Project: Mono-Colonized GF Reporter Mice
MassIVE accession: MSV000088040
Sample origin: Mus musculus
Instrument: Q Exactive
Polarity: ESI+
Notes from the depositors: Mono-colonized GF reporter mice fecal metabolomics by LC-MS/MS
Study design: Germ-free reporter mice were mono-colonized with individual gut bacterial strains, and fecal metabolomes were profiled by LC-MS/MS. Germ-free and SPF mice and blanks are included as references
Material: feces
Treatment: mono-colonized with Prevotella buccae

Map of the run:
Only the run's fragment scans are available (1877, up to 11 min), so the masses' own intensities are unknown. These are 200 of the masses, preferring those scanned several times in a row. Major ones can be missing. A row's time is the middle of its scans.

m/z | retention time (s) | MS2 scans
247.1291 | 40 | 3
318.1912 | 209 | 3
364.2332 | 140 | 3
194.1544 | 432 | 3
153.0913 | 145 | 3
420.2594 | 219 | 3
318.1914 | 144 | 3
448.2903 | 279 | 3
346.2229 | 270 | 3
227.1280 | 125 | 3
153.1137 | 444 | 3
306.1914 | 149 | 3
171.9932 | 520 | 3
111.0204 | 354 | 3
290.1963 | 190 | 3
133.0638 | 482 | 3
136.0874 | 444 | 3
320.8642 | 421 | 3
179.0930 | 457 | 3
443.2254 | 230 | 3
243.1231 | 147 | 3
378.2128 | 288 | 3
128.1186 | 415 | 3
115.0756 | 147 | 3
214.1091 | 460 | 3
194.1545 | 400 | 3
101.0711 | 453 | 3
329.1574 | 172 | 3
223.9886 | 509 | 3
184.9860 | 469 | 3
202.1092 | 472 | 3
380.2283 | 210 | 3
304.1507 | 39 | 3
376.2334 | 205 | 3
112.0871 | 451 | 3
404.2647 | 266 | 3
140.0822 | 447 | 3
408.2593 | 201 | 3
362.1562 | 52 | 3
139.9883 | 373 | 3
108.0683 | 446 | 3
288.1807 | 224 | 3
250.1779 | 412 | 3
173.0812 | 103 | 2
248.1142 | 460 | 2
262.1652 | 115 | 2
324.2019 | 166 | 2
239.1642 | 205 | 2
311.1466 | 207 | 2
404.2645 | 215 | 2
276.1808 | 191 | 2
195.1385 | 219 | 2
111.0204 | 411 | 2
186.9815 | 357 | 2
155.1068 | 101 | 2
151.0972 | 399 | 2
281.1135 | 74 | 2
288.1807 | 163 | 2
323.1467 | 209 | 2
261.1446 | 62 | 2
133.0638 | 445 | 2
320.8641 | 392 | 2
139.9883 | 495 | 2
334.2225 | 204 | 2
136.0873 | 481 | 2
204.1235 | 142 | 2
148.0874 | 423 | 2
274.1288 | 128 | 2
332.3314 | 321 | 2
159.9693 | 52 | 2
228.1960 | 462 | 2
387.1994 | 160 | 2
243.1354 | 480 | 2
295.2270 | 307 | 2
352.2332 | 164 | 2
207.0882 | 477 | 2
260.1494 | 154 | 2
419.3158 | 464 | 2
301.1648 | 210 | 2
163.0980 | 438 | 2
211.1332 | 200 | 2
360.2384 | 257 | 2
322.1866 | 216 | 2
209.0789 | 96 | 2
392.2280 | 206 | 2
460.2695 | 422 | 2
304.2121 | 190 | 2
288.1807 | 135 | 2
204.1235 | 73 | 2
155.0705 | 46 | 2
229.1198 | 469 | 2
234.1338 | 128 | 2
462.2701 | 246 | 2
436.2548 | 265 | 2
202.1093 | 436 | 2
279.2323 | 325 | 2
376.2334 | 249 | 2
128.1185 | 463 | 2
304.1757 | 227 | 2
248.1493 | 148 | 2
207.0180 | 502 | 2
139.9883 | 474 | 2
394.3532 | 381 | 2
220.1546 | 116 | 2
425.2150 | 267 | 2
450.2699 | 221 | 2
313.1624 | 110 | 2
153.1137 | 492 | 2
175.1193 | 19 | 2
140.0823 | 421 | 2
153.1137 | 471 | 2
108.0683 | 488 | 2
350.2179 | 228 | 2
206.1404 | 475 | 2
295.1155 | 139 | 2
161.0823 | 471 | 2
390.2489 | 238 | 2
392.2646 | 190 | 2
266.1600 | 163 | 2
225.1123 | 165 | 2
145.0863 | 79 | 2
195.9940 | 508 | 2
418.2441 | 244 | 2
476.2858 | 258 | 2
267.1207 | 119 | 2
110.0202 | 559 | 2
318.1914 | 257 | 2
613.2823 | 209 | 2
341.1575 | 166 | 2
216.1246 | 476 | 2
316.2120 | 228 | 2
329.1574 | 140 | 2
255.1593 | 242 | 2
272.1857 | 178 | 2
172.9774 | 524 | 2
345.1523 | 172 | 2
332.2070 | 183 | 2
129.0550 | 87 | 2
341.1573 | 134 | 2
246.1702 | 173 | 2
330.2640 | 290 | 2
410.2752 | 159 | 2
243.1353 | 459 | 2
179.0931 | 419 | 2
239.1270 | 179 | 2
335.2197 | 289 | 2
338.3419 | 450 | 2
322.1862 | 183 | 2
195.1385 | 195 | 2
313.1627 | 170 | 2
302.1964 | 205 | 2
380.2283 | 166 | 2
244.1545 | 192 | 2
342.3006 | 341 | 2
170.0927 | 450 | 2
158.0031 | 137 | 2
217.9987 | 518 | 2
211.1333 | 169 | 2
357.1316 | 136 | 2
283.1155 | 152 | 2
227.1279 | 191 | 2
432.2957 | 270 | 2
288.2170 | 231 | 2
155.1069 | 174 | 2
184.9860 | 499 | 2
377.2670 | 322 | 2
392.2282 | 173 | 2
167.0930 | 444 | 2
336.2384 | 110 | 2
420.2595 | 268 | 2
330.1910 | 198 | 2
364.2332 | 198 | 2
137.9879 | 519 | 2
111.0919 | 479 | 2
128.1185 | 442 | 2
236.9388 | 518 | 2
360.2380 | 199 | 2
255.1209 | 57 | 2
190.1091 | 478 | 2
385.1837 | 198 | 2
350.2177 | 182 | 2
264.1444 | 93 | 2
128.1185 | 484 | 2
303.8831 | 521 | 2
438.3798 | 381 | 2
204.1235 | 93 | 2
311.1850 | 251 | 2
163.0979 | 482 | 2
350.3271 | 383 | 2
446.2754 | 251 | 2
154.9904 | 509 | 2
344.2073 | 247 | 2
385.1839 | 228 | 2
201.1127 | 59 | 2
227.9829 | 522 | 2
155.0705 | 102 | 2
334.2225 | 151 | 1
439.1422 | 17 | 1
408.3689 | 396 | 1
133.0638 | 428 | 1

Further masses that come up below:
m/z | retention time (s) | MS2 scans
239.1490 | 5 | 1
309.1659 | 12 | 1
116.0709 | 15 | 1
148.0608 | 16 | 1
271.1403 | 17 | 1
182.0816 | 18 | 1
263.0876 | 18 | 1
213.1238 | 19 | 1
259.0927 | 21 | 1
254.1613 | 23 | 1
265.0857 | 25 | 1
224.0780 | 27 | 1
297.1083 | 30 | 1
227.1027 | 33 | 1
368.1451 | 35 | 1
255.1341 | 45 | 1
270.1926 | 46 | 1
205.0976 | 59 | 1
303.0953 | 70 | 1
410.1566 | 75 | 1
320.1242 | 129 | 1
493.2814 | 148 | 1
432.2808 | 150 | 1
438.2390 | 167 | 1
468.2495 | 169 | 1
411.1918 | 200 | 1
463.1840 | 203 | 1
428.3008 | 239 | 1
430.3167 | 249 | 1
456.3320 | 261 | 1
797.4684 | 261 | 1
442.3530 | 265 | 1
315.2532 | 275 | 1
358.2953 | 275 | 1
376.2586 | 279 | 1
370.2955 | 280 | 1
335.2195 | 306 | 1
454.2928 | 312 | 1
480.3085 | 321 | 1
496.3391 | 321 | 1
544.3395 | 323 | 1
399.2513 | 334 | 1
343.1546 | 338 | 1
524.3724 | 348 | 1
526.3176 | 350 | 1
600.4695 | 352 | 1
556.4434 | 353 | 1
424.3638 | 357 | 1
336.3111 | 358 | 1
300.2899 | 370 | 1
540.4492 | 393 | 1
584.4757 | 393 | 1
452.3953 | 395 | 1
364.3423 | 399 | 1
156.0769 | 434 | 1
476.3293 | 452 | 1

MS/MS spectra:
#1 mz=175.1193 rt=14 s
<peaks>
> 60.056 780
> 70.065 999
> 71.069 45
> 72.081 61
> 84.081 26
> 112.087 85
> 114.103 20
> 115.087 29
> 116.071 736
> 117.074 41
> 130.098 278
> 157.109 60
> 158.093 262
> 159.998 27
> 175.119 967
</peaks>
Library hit: Arginine; C6H14N4O2; [M+H]+; NC(=N)NCCCC(N)C(=O)O. Compound class: Organic acids and derivatives / Carboxylic acids and derivatives.
Annotated peaks: 175.119: precursor | 158.093: C6H12N3O2+ | 157.109: C6H13N4O+ | 130.098: C5H12N3O+ | 116.071: C5H10NO2+ from *CCCC(N)C(=O)O | 115.087: C5H11N2O+ | 114.103: C5H12N3+ | 112.087: C5H10N3+ | 72.081: C4H10N+ | 70.065: C4H8N+

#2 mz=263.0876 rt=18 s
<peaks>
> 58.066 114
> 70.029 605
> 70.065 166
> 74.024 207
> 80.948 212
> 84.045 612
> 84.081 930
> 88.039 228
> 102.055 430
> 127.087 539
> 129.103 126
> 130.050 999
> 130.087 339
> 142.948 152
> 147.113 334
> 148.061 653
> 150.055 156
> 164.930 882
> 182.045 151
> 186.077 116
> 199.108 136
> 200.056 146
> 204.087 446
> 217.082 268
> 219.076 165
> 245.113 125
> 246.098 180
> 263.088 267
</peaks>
Tentatively Asp-Glu, NC(CC(=O)O)C(=O)NC(CCC(=O)O)C(=O)O or a related isomer (C9H14N2O7, [M+H]+). Estimated probability 0.67.
Annotated peaks: 263.088: precursor | 217.082: C8H13N2O5+ | 204.087: C8H14NO5+ | 200.056: C8H10NO5+ | 186.077: C8H12NO4+ | 182.045: C8H8NO4+ | 150.055: C8H8NO2+ | 148.061: C5H10NO4+ | 147.113: C6H15N2O2+ | 130.087: C6H12NO2+ | 130.050: C5H8NO3+ | 129.103: C6H13N2O+ | 127.087: C6H11N2O+ | 102.055: C4H8NO2+ | 88.039: C3H6NO2+ | 84.081: C5H10N+ | 84.045: C4H6NO+ | 74.024: C2H4NO2+ | 70.065: C4H8N+ | 70.029: C3H4NO+ | 58.066: C3H8N+

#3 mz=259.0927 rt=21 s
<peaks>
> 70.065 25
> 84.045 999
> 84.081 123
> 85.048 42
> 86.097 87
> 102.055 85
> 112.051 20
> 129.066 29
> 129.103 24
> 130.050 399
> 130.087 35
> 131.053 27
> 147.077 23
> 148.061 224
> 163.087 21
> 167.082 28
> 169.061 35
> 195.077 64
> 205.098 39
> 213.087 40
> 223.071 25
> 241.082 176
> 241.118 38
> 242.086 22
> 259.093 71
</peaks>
Tentatively Glu-glu, NC(CCC(=O)O)C(=O)NC(CCC(=O)O)C(=O)O or a related isomer (C10H16N2O7, [M+H-H2O]+). Estimated probability 0.52.
Annotated peaks: 259.093: precursor | 241.082: C10H13N2O5+ | 195.077: C9H11N2O3+ | 148.061: C5H10NO4+ | 130.050: C5H8NO3+ | 102.055: C4H8NO2+ | 86.097: C5H12N+ | 84.081: C5H10N+ | 84.045: C4H6NO+

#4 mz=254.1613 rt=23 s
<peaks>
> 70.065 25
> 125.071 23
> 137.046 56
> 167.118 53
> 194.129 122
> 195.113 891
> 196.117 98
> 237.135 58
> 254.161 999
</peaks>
Tentatively Verpacamide A, NC(N)=NCCCC1NC(=O)C2CCCN2C1=O or a related isomer (C11H19N5O2, [M+H]+). Estimated probability 0.60. Class: Carboxylic acids and derivatives.
Annotated peaks: 254.161: precursor | 237.135: C11H17N4O2+ | 195.113: C10H15N2O2+ | 194.129: C10H16N3O+ | 167.118: C9H15N2O+ | 137.046: C5H5N4O+

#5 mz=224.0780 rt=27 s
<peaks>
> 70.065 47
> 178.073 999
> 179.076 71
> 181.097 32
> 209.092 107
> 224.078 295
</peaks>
[M+H]+ of C8H9N5O3; best candidate, uncertain: 2-[(6-oxo-1,7-dihydropurin-2-yl)amino]propanoic acid, CC(Nc1nc2nc[nH]c2c(=O)[nH]1)C(=O)O. Estimated probability 0.57.
Candidates for C8H9N5O3 [M+H]+, with the chance of each: 0.57 2-[(6-oxo-1,7-dihydropurin-2-yl)amino]propanoic acid, CC(Nc1nc2nc[nH]c2c(=O)[nH]1)C(=O)O | 0.43 not listed
Annotated peaks: 224.078: precursor | 178.073: C7H8N5O+ | 70.065: C4H8N+

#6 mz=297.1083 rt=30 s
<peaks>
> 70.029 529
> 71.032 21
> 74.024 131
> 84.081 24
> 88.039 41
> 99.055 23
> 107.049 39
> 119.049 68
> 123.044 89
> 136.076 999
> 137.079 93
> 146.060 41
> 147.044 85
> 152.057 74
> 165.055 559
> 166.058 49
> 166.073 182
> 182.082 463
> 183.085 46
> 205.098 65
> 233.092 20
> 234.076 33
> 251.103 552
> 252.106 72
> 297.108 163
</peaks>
[M+H]+ of C13H16N2O6; best candidate, uncertain: NC(CC(=O)NC(Cc1ccc(O)cc1)C(=O)O)C(=O)O. Estimated probability 0.62.
Candidates for C13H16N2O6 [M+H]+, with the chance of each: 0.62 NC(CC(=O)NC(Cc1ccc(O)cc1)C(=O)O)C(=O)O | 0.09 Aspartyltyrosine, NC(CC(=O)O)C(=O)NC(Cc1ccc(O)cc1)C(=O)O | 0.29 not listed
Annotated peaks: 297.108: precursor | 251.103: C12H15N2O4+ | 205.098: C11H13N2O2+ | 182.082: C9H12NO3+ | 165.055: C9H9O3+ | 147.044: C9H7O2+ | 146.060: C9H8NO+ | 136.076: C8H10NO+ | 123.044: C7H7O2+ | 119.049: C8H7O+ | 88.039: C3H6NO2+ | 74.024: C2H4NO2+ | 70.029: C3H4NO+

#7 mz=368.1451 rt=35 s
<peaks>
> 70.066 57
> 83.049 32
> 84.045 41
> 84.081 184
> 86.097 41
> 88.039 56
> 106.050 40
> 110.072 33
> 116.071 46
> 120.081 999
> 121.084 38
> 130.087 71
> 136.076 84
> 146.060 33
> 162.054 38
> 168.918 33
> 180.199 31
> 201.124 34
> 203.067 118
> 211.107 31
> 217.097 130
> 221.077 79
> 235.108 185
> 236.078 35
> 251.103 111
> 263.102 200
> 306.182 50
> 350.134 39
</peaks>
[M+H]+ of C16H21N3O7; probably Phe-Asp-Ser, NC(Cc1ccccc1)C(=O)NC(CC(=O)O)C(=O)NC(CO)C(=O)O or a near isomer. Estimated probability 0.73. Class: Polypeptides.
Annotated peaks: 263.102: C13H15N2O4+ | 251.103: C12H15N2O4+ | 235.108: C12H15N2O3+ | 221.077: C7H13N2O6+ | 217.097: C12H13N2O2+ | 203.067: C7H11N2O5+ | 136.076: C8H10NO+ | 130.087: C6H12NO2+ | 120.081: C8H10N+ | 116.071: C5H10NO2+ | 106.050: C3H8NO3+ | 88.039: C3H6NO2+ | 86.097: C5H12N+ | 84.081: C5H10N+ | 84.045: C4H6NO+ | 70.066: C4H8N+

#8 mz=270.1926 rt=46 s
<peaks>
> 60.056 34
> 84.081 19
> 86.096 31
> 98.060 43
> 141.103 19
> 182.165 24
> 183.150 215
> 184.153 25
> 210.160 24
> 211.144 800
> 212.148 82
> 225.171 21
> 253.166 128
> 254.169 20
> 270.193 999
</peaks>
Tentatively cyclo(L-Leu-Arg), CC(C)CC1NC(=O)C(CCCNC(=N)N)NC1=O or a related isomer (C12H23N5O2, [M+H]+). Estimated probability 0.51.
Candidates for C12H23N5O2 [M+H]+, with the chance of each: 0.36 cyclo(L-Leu-Arg), CC(C)CC1NC(=O)C(CCCNC(=N)N)NC1=O | 0.08 CCC(C)C1NC(=O)C(CCCNC(=N)N)NC1=O (in silico) | 0.56 not listed
Annotated peaks: 270.193: precursor | 253.166: C12H21N4O2+ | 211.144: C11H19N2O2+ | 183.150: C10H19N2O+ | 98.060: C5H8NO+

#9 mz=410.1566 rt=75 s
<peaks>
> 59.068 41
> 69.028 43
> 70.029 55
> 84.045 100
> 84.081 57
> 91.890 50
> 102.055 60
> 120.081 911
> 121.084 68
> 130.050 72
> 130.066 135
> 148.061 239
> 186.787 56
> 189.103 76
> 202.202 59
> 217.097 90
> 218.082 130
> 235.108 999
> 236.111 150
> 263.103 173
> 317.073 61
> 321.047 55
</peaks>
Tentatively Asp-Phe-Glu, NC(CC(=O)O)C(=O)NC(Cc1ccccc1)C(=O)NC(CCC(=O)O)C(=O)O or a related isomer (C18H23N3O8, [M+H]+). Estimated probability 0.62.
Annotated peaks: 263.103: C13H15N2O4+ | 235.108: C12H15N2O3+ | 218.082: C12H12NO3+ | 217.097: C12H13N2O2+ | 189.103: C11H13N2O+ | 148.061: C5H10NO4+ | 130.066: C9H8N+ | 130.050: C5H8NO3+ | 120.081: C8H10N+ | 102.055: C4H8NO2+ | 84.081: C5H10N+ | 84.045: C4H6NO+ | 70.029: C3H4NO+

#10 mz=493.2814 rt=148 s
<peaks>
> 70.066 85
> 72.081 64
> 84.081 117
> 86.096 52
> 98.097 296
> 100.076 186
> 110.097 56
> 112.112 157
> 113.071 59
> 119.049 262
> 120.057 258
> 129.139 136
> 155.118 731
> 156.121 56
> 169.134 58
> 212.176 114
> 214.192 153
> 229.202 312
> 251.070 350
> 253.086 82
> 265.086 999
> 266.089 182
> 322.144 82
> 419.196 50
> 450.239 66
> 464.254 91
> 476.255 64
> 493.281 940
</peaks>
Tentatively O=C1C2c3cc(ccc3OC2c2ccc(O)cc2)C2CC(O)=NCCCN1CCCCNCCCN2 or a related isomer (C28H36N4O4, [M+H]+). Estimated probability 0.51.
Candidates for C28H36N4O4 [M+H]+, with the chance of each: 0.35 O=C1C2c3cc(ccc3OC2c2ccc(O)cc2)C2CC(O)=NCCCN1CCCCNCCCN2 | 0.12 O=C1CC2NCCCNCCCCN(CCCN1)C(=O)C=Cc1ccc(O)c(c1)Oc1ccc2cc1 | 0.11 O=C1CC2NCCCNCCCCN(CCCN1)C(=O)C1c3c(cccc32)OC1c1ccc(O)cc1 | 0.06 O=C1CC2NCCCCNCCCN(CCCN1)C(=O)C1c3cc2ccc3OC1c1ccc(O)cc1 | 0.36 not listed
Annotated peaks: 493.281: precursor | 476.255: C28H34N3O4+ | 464.254: C27H34N3O4+ | 450.239: C26H32N3O4+ | 419.196: C25H27N2O4+ | 322.144: C20H20NO3+ | 265.086: C17H13O3+ | 253.086: C16H13O3+ | 251.070: C16H11O3+ | 229.202: C11H25N4O+ | 214.192: C11H24N3O+ | 212.176: C11H22N3O+ | 169.134: C9H17N2O+ | 155.118: C8H15N2O+ | 129.139: C7H17N2+ | 120.057: C8H8O+• | 119.049: C8H7O+ | 113.071: C5H9N2O+ | 112.112: C7H14N+ | 110.097: C7H12N+ | 100.076: C5H10NO+ | 98.097: C6H12N+ | 86.096: C5H12N+ | 84.081: C5H10N+ | 72.081: C4H10N+ | 70.066: C4H8N+

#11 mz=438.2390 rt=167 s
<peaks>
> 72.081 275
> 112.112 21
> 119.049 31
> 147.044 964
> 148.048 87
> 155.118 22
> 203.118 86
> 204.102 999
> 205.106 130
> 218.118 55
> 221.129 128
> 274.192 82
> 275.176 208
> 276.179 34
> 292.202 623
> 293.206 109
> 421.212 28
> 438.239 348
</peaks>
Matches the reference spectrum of Dicoumaroyl Spermidine. Formula C25H31N3O4, ion [M+H]+, structure O=C(C=Cc1ccc(O)cc1)NCCCCNCCCNC(=O)C=Cc1ccc(O)cc1.
Annotated peaks: 438.239: precursor | 421.212: C25H29N2O4+ | 292.202: C16H26N3O2+ | 275.176: C16H23N2O2+ | 274.192: C16H24N3O+ | 221.129: C12H17N2O2+ from *NCCCNC(=O)C=Cc1ccc(O)cc1 | 204.102: C12H14NO2+ from *CCCNC(=O)C=Cc1ccc(O)cc1 | 203.118: C12H15N2O+ | 147.044: C9H7O2+ coumaroyl acylium | 119.049: C8H7O+ from *C=Cc1ccc(O)cc1 | 72.081: C4H10N+

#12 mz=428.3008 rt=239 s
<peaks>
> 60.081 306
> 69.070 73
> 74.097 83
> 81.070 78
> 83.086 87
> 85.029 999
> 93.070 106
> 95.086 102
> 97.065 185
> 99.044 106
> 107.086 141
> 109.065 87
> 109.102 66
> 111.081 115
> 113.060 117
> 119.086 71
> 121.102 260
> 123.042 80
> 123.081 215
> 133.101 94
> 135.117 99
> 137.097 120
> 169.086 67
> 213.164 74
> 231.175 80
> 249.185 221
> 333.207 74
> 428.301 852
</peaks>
acylcarnitine; CAR 16:2;O2; C23H41NO6; [M+H]+. Only the carbons, unsaturation and extra oxygens of the chain are known.
Annotated peaks: 428.301: precursor | 333.207: C20H29O4+ | 249.185: C16H25O2+ | 231.175: C16H23O+ | 213.164: C16H21+ | 169.086: C9H13O3+ | 137.097: C9H13O+ | 135.117: C10H15+ | 133.101: C10H13+ | 119.086: C9H11+ | 113.060: C6H9O2+ | 111.081: C7H11O+ | 109.102: C8H13+ | 109.065: C7H9O+ | 107.086: C8H11+ | 99.044: C5H7O2+ | 97.065: C6H9O+ | 95.086: C7H11+ | 93.070: C7H9+ | 85.029: C4H5O2+ | 83.086: C6H11+ | 81.070: C6H9+ | 74.097: C4H12N+ | 69.070: C5H9+ | 60.081: C3H10N+

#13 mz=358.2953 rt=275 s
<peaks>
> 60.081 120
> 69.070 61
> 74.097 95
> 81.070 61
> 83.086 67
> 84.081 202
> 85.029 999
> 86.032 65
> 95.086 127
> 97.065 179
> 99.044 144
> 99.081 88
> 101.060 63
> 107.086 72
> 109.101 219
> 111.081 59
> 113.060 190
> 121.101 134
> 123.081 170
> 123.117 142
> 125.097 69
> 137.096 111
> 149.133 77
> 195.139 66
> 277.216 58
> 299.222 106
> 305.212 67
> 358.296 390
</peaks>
Level 3: CAR 13:0 | C20H39NO4 | [M+H]+.
Annotated peaks: 358.296: precursor | 299.222: C17H31O4+ | 277.216: C18H29O2+ | 195.139: C12H19O2+ | 149.133: C11H17+ | 137.096: C9H13O+ | 125.097: C8H13O+ | 123.117: C9H15+ | 113.060: C6H9O2+ | 111.081: C7H11O+ | 109.101: C8H13+ | 107.086: C8H11+ | 101.060: C5H9O2+ | 99.081: C6H11O+ | 99.044: C5H7O2+ | 97.065: C6H9O+ | 95.086: C7H11+ | 85.029: C4H5O2+ | 84.081: C5H10N+ | 83.086: C6H11+ | 81.070: C6H9+ | 74.097: C4H12N+ | 69.070: C5H9+ | 60.081: C3H10N+

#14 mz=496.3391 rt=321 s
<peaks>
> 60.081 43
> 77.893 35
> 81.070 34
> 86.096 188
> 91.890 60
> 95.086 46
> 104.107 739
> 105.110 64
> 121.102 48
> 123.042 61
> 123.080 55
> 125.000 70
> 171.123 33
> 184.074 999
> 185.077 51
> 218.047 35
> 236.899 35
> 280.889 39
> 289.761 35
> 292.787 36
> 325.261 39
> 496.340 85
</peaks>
Lipid: LPC 16:0 (C24H50NO7P, [M+H]+). The spectrum gives chain length, not branching or attachment site.
Annotated peaks: 496.340: precursor | 184.074: C5H15NO4P+ | 125.000: C2H6O4P+ | 104.107: C5H14NO+ | 95.086: C7H11+ | 86.096: C5H12N+ | 60.081: C3H10N+

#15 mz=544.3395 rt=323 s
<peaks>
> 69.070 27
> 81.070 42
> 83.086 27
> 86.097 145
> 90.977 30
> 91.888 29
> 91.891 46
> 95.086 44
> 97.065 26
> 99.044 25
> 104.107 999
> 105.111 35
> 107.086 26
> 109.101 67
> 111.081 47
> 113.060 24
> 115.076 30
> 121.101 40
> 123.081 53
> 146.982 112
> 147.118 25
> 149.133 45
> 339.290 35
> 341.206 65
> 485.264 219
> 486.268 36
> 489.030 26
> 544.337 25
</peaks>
[M+Na]+ of C26H52NO7P. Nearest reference: LPC 18:1; the fit is partial. Class: lysophosphatidylcholine.
Annotated peaks: 544.337: precursor | 485.264: C23H43NaO7P+ | 146.982: C2H5NaO4P+ | 109.101: C8H13+ | 104.107: C5H14NO+ | 95.086: C7H11+ | 86.097: C5H12N+ | 83.086: C6H11+ | 81.070: C6H9+

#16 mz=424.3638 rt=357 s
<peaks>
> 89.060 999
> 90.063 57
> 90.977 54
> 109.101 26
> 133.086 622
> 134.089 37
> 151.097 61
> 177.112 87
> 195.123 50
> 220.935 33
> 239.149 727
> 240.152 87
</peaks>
[M+NH4]+ of C22H46O6; probably Laureth-5, CCCCCCCCCCCCOCCOCCOCCOCCOCCO or a near isomer. Estimated probability 0.78. Class: Organooxygen compounds.
Candidates for C22H46O6 [M+NH4]+, with the chance of each: 0.49 Laureth-5, CCCCCCCCCCCCOCCOCCOCCOCCOCCO | 0.17 CCCCCCCCCCC(C)OCCOCCOCCOCCOCCO | 0.09 CCCCCCCCCC(CC)OCCOCCOCCOCCOCCO | 0.04 CCCCCCCC(CCCC)OCCOCCOCCOCCOCCO | 0.21 not listed
Annotated peaks: 239.149: C10H23O6+ | 195.123: C8H19O5+ | 151.097: C6H15O4+

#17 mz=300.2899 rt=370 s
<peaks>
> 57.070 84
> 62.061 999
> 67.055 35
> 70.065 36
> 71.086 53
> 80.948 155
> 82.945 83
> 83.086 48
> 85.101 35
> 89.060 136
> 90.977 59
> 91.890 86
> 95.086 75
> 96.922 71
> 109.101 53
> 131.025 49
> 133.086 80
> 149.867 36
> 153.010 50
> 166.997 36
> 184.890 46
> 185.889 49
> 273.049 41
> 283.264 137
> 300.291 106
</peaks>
[M+H]+ of NAE 16:0, C18H37NO2 (rule-based lipid annotation). Branching and the place of the chain on the backbone are not determined.
Annotated peaks: 300.291: precursor | 283.264: C18H35O2+ | 109.101: C8H13+ | 95.086: C7H11+ | 83.086: C6H11+ | 71.086: C5H11+ | 62.061: C2H8NO+ | 57.070: C4H9+

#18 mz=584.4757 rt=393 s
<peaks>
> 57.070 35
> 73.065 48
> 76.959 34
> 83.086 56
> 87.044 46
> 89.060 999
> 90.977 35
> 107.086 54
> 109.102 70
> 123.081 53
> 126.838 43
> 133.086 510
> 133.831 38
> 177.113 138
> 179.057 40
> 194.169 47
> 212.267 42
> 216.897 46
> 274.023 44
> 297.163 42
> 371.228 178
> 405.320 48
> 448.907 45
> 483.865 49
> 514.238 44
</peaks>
Tentatively CCCCCCCCCCCCCCOCCOCCOCCOCCOCCOCCOCCOCCO or a related isomer (C30H62O9, [M+NH4]+). Estimated probability 0.57. Class: Organooxygen compounds.
Annotated peaks: 371.228: C16H35O9+ | 177.113: C8H17O4+ | 133.086: C6H13O3+ | 109.102: C8H13+ | 107.086: C8H11+ | 89.060: C4H9O2+ | 87.044: C4H7O2+ | 83.086: C6H11+ | 73.065: C4H9O+

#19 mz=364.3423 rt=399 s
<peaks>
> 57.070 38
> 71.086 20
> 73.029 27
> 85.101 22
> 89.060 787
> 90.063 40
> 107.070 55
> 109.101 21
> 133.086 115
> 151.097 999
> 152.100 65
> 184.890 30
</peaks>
Tentatively 2-[2-(2-tetradecoxyethoxy)ethoxy]ethanol, CCCCCCCCCCCCCCOCCOCCOCCO or a related isomer (C20H42O4, [M+NH4]+). Estimated probability 0.59. Class: Organooxygen compounds.
Annotated peaks: 151.097: C6H15O4+ | 107.070: C4H11O3+

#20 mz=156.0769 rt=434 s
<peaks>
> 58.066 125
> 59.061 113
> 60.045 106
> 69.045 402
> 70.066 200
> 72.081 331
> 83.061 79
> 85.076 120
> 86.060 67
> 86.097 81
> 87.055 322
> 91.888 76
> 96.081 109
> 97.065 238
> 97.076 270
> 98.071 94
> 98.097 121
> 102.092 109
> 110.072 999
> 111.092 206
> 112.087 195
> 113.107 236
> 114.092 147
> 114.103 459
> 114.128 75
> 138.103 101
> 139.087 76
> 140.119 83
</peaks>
[M+H]+ of C6H9N3O2; best candidate, uncertain: histidine, NC(Cc1c[nH]cn1)C(=O)O. Estimated probability 0.61.
Candidates for C6H9N3O2 [M+H]+, with the chance of each: 0.61 histidine, NC(Cc1c[nH]cn1)C(=O)O | 0.39 not listed
Annotated peaks: 112.087: C5H10N3+ | 110.072: C5H8N3+ | 98.071: C4H8N3+ | 97.076: C5H9N2+ | 87.055: C3H7N2O+ | 86.060: C4H8NO+ | 85.076: C4H9N2+ | 83.061: C4H7N2+ | 72.081: C4H10N+ | 70.066: C4H8N+ | 69.045: C3H5N2+ | 60.045: C2H6NO+ | 59.061: C2H7N2+ | 58.066: C3H8N+

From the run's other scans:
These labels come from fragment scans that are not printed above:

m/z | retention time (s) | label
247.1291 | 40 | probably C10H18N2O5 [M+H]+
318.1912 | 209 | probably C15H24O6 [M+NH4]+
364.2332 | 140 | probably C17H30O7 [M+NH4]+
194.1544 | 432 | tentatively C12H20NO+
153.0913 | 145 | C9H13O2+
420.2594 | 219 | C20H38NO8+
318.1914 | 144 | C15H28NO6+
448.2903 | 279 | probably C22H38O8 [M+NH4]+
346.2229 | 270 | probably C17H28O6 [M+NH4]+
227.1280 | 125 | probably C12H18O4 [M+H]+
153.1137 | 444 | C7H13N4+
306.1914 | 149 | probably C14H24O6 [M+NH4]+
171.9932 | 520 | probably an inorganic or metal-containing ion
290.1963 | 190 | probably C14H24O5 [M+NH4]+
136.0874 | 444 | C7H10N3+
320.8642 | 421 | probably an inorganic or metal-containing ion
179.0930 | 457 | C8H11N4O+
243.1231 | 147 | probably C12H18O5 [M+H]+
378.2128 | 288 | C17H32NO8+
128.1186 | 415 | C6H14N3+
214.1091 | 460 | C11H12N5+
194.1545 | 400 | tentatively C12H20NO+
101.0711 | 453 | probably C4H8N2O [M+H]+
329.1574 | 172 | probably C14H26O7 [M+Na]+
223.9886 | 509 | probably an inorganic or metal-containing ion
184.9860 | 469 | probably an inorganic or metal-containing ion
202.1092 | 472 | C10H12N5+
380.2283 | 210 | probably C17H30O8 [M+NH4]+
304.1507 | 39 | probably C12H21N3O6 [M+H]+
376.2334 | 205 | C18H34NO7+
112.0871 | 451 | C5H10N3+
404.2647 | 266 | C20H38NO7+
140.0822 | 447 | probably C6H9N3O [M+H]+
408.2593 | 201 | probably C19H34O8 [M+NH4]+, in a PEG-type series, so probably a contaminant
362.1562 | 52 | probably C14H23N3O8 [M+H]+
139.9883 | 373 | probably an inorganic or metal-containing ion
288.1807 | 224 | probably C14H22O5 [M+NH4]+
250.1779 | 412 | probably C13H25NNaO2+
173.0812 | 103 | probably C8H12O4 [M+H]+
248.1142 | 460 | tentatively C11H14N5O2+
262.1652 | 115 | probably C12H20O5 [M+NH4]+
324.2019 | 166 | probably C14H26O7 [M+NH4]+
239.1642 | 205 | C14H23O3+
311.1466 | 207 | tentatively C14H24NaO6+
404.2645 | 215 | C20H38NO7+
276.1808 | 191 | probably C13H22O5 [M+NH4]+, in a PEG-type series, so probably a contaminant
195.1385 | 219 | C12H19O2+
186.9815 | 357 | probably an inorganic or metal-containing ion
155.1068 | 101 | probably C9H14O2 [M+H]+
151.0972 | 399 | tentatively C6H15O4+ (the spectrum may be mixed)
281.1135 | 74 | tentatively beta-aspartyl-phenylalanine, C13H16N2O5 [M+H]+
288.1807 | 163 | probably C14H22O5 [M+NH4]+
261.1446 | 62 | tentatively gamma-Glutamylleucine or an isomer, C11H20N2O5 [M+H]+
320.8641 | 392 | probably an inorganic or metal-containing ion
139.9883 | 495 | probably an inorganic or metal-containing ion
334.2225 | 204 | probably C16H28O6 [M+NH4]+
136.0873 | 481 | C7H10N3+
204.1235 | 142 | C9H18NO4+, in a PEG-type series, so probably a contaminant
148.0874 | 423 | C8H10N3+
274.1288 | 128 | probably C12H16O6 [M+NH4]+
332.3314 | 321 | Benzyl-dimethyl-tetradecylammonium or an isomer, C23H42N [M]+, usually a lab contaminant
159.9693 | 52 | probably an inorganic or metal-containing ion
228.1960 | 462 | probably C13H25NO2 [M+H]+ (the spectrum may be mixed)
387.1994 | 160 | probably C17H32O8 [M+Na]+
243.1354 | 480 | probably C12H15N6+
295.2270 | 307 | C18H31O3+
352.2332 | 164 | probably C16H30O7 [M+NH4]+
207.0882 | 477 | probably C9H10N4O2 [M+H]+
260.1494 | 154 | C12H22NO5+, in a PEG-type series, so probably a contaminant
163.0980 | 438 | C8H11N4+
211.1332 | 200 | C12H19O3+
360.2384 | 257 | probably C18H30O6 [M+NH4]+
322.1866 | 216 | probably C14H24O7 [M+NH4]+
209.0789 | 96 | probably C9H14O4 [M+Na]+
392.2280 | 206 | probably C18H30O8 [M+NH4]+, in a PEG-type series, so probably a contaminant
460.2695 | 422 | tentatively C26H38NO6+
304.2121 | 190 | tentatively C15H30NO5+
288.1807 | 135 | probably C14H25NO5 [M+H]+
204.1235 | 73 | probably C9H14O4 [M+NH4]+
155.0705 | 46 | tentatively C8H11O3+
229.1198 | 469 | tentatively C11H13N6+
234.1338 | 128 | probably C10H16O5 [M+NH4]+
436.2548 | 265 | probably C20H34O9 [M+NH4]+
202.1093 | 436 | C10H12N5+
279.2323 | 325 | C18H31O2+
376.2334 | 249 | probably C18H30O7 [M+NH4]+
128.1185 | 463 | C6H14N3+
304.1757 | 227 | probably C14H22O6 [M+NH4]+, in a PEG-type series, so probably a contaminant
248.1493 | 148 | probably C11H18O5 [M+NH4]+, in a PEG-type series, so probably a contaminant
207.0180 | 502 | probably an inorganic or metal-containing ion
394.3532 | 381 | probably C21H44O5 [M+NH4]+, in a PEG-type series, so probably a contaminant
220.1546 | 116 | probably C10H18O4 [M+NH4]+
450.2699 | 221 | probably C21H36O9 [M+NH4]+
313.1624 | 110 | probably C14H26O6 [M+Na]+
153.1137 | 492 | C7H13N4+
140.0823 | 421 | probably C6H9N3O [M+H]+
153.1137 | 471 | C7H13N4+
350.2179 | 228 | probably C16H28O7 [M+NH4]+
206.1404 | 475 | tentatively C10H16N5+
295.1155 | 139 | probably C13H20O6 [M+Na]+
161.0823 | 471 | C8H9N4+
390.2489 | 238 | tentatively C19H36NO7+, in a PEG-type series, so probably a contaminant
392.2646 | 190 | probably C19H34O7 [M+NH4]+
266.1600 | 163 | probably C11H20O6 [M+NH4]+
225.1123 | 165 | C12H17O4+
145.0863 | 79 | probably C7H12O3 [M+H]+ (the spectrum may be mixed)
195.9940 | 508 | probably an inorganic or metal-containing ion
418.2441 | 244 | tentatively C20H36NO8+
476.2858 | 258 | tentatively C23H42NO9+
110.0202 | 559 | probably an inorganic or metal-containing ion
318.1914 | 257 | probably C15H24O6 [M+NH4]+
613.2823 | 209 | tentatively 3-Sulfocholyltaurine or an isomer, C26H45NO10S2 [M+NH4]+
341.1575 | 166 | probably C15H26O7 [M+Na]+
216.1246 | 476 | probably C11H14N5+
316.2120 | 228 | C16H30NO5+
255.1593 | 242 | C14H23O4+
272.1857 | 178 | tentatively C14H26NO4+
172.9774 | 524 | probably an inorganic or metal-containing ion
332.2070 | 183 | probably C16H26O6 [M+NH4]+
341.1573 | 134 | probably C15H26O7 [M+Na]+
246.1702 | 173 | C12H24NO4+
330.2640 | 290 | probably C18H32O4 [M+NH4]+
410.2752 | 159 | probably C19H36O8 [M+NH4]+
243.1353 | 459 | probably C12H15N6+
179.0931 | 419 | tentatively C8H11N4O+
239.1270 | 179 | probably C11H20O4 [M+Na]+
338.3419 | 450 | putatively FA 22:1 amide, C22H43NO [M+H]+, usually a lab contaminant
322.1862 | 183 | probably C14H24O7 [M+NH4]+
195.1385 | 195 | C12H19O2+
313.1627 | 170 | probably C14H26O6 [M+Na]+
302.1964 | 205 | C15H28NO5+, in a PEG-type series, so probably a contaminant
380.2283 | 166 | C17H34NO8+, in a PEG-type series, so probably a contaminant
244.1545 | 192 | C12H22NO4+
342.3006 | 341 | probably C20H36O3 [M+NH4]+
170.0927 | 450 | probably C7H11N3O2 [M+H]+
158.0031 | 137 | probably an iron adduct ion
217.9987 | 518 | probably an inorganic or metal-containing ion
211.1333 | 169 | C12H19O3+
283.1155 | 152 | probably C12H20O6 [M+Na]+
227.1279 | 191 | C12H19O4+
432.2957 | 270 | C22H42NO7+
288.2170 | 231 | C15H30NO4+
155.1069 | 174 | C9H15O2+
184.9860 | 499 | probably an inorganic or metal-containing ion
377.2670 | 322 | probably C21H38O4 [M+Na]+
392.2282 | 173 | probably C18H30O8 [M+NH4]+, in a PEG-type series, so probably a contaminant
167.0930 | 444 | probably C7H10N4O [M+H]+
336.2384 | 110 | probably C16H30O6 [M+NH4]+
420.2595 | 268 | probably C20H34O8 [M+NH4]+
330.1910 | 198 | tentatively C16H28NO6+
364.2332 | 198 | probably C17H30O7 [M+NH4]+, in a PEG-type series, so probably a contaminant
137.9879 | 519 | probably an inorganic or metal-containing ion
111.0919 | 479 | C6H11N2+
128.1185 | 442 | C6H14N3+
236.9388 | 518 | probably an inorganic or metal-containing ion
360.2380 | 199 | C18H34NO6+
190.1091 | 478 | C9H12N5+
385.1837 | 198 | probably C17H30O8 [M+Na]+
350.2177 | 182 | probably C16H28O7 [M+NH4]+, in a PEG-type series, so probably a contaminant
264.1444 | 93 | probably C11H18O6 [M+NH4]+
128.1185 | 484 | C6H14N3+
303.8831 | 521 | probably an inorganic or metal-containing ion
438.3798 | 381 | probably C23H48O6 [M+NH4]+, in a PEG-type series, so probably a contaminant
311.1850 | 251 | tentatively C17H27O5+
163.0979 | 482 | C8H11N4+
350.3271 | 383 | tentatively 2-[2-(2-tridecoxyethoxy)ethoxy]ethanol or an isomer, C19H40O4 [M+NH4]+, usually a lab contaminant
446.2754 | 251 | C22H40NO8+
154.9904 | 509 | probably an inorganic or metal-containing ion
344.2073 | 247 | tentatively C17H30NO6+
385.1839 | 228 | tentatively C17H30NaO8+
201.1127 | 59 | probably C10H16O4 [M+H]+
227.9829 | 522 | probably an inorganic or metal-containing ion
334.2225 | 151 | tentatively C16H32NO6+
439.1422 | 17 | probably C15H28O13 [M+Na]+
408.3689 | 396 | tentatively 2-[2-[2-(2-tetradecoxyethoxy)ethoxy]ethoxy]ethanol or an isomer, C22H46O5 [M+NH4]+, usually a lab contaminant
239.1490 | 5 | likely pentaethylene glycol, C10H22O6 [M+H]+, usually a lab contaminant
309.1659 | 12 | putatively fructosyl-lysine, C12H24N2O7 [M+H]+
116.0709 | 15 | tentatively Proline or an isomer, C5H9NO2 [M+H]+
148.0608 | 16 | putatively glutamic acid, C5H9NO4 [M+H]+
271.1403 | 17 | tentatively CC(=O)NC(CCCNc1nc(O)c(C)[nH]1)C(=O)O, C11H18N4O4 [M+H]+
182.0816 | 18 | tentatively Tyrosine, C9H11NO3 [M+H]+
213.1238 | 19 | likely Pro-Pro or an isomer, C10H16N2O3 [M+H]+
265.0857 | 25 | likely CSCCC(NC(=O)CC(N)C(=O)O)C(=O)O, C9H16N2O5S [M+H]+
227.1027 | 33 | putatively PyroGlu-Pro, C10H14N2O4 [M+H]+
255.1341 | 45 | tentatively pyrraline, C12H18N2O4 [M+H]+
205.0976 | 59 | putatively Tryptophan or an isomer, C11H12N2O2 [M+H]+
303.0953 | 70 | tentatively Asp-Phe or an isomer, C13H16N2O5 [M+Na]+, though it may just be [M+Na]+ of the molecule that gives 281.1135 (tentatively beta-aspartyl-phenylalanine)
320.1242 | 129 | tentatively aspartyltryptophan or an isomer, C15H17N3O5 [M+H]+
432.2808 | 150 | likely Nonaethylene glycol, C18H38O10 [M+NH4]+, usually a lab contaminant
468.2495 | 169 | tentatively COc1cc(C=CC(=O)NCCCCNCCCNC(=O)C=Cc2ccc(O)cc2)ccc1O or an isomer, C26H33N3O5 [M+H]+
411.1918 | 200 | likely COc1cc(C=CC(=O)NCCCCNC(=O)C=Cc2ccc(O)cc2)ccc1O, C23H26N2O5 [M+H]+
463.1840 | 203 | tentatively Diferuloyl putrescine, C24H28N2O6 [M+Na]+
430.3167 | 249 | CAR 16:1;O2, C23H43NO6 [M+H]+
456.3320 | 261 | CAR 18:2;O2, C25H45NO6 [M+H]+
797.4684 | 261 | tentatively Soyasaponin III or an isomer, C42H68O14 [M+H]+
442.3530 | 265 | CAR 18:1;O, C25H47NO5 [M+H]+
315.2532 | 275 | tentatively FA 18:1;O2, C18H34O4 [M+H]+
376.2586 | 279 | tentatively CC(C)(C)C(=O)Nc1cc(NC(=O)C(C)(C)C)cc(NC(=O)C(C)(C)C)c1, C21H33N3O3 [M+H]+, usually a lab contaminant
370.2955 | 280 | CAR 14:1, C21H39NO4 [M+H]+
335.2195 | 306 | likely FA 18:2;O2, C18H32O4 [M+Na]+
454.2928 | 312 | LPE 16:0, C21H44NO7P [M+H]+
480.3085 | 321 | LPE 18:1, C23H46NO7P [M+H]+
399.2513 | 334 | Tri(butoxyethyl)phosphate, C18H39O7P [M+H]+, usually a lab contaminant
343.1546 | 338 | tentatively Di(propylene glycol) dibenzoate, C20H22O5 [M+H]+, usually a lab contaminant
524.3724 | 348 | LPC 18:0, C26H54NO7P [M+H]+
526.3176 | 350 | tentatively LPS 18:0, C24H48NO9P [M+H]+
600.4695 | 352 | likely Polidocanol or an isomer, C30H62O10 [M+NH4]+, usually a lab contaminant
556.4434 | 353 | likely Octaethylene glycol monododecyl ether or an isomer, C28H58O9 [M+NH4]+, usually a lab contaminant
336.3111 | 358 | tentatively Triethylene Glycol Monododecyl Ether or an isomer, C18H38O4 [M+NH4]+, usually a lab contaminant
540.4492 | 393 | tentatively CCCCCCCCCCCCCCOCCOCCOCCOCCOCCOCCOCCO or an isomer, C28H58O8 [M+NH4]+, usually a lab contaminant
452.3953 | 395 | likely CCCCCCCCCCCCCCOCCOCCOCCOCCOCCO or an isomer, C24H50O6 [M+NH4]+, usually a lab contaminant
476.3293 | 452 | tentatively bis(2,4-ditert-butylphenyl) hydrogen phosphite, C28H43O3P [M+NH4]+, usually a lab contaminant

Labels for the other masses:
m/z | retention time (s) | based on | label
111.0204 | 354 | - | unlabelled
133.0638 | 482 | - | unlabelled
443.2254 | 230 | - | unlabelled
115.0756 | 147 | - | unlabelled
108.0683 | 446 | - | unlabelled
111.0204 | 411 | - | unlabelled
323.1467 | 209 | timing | probably [M+Na]+ of the molecule that gives 318.1912 (C15H24O6)
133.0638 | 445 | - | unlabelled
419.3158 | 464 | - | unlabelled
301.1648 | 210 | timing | probably [M+H]+ of the molecule that gives 318.1912 (C15H24O6)
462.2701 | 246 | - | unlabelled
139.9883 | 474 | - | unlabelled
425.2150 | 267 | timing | probably [M+Na]+ of the molecule that gives 420.2595 (C20H34O8)
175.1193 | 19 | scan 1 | putatively Arginine, C6H14N4O2 [M+H]+
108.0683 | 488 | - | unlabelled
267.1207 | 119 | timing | probably [M+Na]+ of the molecule that gives 262.1652 (C12H20O5)
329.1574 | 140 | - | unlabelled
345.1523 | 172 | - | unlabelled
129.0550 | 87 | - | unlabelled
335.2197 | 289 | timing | probably [M+Na]+ of the molecule that gives 330.2640 (C18H32O4)
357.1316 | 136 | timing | probably [M+K]+ of the molecule that gives 341.1573 (C15H26O7)
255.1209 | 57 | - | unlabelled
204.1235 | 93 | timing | probably [M+NH4]+ of the molecule that gives 209.0789 (C9H14O4)
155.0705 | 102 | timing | probably [M+H-H2O]+ of the molecule that gives 173.0812 (C8H12O4)
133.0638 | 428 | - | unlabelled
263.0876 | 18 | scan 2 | tentatively Asp-Glu or an isomer, C9H14N2O7 [M+H]+
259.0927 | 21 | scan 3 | tentatively Glu-glu or an isomer, C10H16N2O7 [M+H-H2O]+
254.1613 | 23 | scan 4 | tentatively Verpacamide A or an isomer, C11H19N5O2 [M+H]+
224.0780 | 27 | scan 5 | tentatively 2-[(6-oxo-1,7-dihydropurin-2-yl)amino]propanoic acid, C8H9N5O3 [M+H]+
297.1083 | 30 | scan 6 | tentatively NC(CC(=O)NC(Cc1ccc(O)cc1)C(=O)O)C(=O)O, C13H16N2O6 [M+H]+
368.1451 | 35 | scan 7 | likely Phe-Asp-Ser or an isomer, C16H21N3O7 [M+H]+
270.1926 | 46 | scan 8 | tentatively cyclo(L-Leu-Arg) or an isomer, C12H23N5O2 [M+H]+
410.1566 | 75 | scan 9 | tentatively Asp-Phe-Glu or an isomer, C18H23N3O8 [M+H]+
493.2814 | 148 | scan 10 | tentatively O=C1C2c3cc(ccc3OC2c2ccc(O)cc2)C2CC(O)=NCCCN1CCCCNCCCN2 or an isomer, C28H36N4O4 [M+H]+
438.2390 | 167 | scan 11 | putatively Dicoumaroyl Spermidine, C25H31N3O4 [M+H]+
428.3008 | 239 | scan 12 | CAR 16:2;O2, C23H41NO6 [M+H]+
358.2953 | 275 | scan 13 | CAR 13:0, C20H39NO4 [M+H]+
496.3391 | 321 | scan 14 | LPC 16:0, C24H50NO7P [M+H]+
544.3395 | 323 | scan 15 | tentatively LPC 18:1 or an isomer, C26H52NO7P [M+Na]+
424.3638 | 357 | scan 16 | likely Laureth-5 or an isomer, C22H46O6 [M+NH4]+, usually a lab contaminant
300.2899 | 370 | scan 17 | NAE 16:0, C18H37NO2 [M+H]+
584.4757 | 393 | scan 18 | tentatively CCCCCCCCCCCCCCOCCOCCOCCOCCOCCOCCOCCOCCO or an isomer, C30H62O9 [M+NH4]+, usually a lab contaminant
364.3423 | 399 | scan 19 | tentatively 2-[2-(2-tetradecoxyethoxy)ethoxy]ethanol or an isomer, C20H42O4 [M+NH4]+, usually a lab contaminant
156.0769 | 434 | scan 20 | tentatively histidine, C6H9N3O2 [M+H]+

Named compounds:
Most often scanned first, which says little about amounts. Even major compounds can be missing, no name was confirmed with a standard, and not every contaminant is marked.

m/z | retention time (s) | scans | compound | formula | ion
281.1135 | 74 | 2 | tentatively beta-aspartyl-phenylalanine | C13H16N2O5 | [M+H]+
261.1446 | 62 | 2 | tentatively gamma-Glutamylleucine or an isomer | C11H20N2O5 | [M+H]+
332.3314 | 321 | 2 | Benzyl-dimethyl-tetradecylammonium or an isomer, usually a lab contaminant | C23H42N | [M]+
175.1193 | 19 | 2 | putatively Arginine | C6H14N4O2 | [M+H]+
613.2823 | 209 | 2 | tentatively 3-Sulfocholyltaurine or an isomer | C26H45NO10S2 | [M+NH4]+
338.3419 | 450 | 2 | putatively FA 22:1 amide, usually a lab contaminant | C22H43NO | [M+H]+
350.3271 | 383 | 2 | tentatively 2-[2-(2-tridecoxyethoxy)ethoxy]ethanol or an isomer, usually a lab contaminant | C19H40O4 | [M+NH4]+
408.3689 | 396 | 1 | tentatively 2-[2-[2-(2-tetradecoxyethoxy)ethoxy]ethoxy]ethanol or an isomer, usually a lab contaminant | C22H46O5 | [M+NH4]+
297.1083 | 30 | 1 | tentatively NC(CC(=O)NC(Cc1ccc(O)cc1)C(=O)O)C(=O)O | C13H16N2O6 | [M+H]+
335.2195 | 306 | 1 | likely FA 18:2;O2 | C18H32O4 | [M+Na]+
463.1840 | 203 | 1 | tentatively Diferuloyl putrescine | C24H28N2O6 | [M+Na]+
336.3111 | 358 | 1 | tentatively Triethylene Glycol Monododecyl Ether or an isomer, usually a lab contaminant | C18H38O4 | [M+NH4]+
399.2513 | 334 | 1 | Tri(butoxyethyl)phosphate, usually a lab contaminant | C18H39O7P | [M+H]+
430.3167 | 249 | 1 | CAR 16:1;O2 | C23H43NO6 | [M+H]+
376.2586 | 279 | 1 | tentatively CC(C)(C)C(=O)Nc1cc(NC(=O)C(C)(C)C)cc(NC(=O)C(C)(C)C)c1, usually a lab contaminant | C21H33N3O3 | [M+H]+
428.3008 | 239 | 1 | CAR 16:2;O2 | C23H41NO6 | [M+H]+
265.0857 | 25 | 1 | likely CSCCC(NC(=O)CC(N)C(=O)O)C(=O)O | C9H16N2O5S | [M+H]+
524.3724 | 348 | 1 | LPC 18:0 | C26H54NO7P | [M+H]+
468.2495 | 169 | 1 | tentatively COc1cc(C=CC(=O)NCCCCNCCCNC(=O)C=Cc2ccc(O)cc2)ccc1O or an isomer | C26H33N3O5 | [M+H]+
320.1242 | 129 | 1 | tentatively aspartyltryptophan or an isomer | C15H17N3O5 | [M+H]+
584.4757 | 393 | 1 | tentatively CCCCCCCCCCCCCCOCCOCCOCCOCCOCCOCCOCCOCCO or an isomer, usually a lab contaminant | C30H62O9 | [M+NH4]+
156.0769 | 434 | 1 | tentatively histidine | C6H9N3O2 | [M+H]+
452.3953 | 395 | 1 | likely CCCCCCCCCCCCCCOCCOCCOCCOCCOCCO or an isomer, usually a lab contaminant | C24H50O6 | [M+NH4]+
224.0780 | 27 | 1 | tentatively 2-[(6-oxo-1,7-dihydropurin-2-yl)amino]propanoic acid | C8H9N5O3 | [M+H]+
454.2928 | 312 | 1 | LPE 16:0 | C21H44NO7P | [M+H]+
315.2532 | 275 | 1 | tentatively FA 18:1;O2 | C18H34O4 | [M+H]+
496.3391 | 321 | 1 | LPC 16:0 | C24H50NO7P | [M+H]+
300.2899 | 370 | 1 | NAE 16:0 | C18H37NO2 | [M+H]+
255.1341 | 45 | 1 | tentatively pyrraline | C12H18N2O4 | [M+H]+
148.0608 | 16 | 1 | putatively glutamic acid | C5H9NO4 | [M+H]+
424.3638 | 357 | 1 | likely Laureth-5 or an isomer, usually a lab contaminant | C22H46O6 | [M+NH4]+
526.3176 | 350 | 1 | tentatively LPS 18:0 | C24H48NO9P | [M+H]+
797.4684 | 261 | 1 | tentatively Soyasaponin III or an isomer | C42H68O14 | [M+H]+
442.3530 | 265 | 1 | CAR 18:1;O | C25H47NO5 | [M+H]+
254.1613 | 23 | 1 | tentatively Verpacamide A or an isomer | C11H19N5O2 | [M+H]+
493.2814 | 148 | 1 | tentatively O=C1C2c3cc(ccc3OC2c2ccc(O)cc2)C2CC(O)=NCCCN1CCCCNCCCN2 or an isomer | C28H36N4O4 | [M+H]+
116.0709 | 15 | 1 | tentatively Proline or an isomer | C5H9NO2 | [M+H]+
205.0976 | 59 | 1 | putatively Tryptophan or an isomer | C11H12N2O2 | [M+H]+
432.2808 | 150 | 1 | likely Nonaethylene glycol, usually a lab contaminant | C18H38O10 | [M+NH4]+
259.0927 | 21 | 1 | tentatively Glu-glu or an isomer | C10H16N2O7 | [M+H-H2O]+
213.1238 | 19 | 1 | likely Pro-Pro or an isomer | C10H16N2O3 | [M+H]+
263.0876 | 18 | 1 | tentatively Asp-Glu or an isomer | C9H14N2O7 | [M+H]+
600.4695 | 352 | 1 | likely Polidocanol or an isomer, usually a lab contaminant | C30H62O10 | [M+NH4]+
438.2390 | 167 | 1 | putatively Dicoumaroyl Spermidine | C25H31N3O4 | [M+H]+
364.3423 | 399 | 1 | tentatively 2-[2-(2-tetradecoxyethoxy)ethoxy]ethanol or an isomer, usually a lab contaminant | C20H42O4 | [M+NH4]+
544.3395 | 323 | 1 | tentatively LPC 18:1 or an isomer | C26H52NO7P | [M+Na]+
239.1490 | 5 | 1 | likely pentaethylene glycol, usually a lab contaminant | C10H22O6 | [M+H]+
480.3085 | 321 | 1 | LPE 18:1 | C23H46NO7P | [M+H]+
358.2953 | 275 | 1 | CAR 13:0 | C20H39NO4 | [M+H]+
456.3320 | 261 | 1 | CAR 18:2;O2 | C25H45NO6 | [M+H]+
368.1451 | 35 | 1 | likely Phe-Asp-Ser or an isomer | C16H21N3O7 | [M+H]+
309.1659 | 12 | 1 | putatively fructosyl-lysine | C12H24N2O7 | [M+H]+
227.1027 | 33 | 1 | putatively PyroGlu-Pro | C10H14N2O4 | [M+H]+
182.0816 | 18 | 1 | tentatively Tyrosine | C9H11NO3 | [M+H]+
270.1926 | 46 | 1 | tentatively cyclo(L-Leu-Arg) or an isomer | C12H23N5O2 | [M+H]+
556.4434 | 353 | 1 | likely Octaethylene glycol monododecyl ether or an isomer, usually a lab contaminant | C28H58O9 | [M+NH4]+
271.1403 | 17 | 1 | tentatively CC(=O)NC(CCCNc1nc(O)c(C)[nH]1)C(=O)O | C11H18N4O4 | [M+H]+
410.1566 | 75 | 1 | tentatively Asp-Phe-Glu or an isomer | C18H23N3O8 | [M+H]+
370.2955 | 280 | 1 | CAR 14:1 | C21H39NO4 | [M+H]+
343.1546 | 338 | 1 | tentatively Di(propylene glycol) dibenzoate, usually a lab contaminant | C20H22O5 | [M+H]+
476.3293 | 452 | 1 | tentatively bis(2,4-ditert-butylphenyl) hydrogen phosphite, usually a lab contaminant | C28H43O3P | [M+NH4]+
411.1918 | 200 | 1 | likely COc1cc(C=CC(=O)NCCCCNC(=O)C=Cc2ccc(O)cc2)ccc1O | C23H26N2O5 | [M+H]+
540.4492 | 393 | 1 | tentatively CCCCCCCCCCCCCCOCCOCCOCCOCCOCCOCCOCCO or an isomer, usually a lab contaminant | C28H58O8 | [M+NH4]+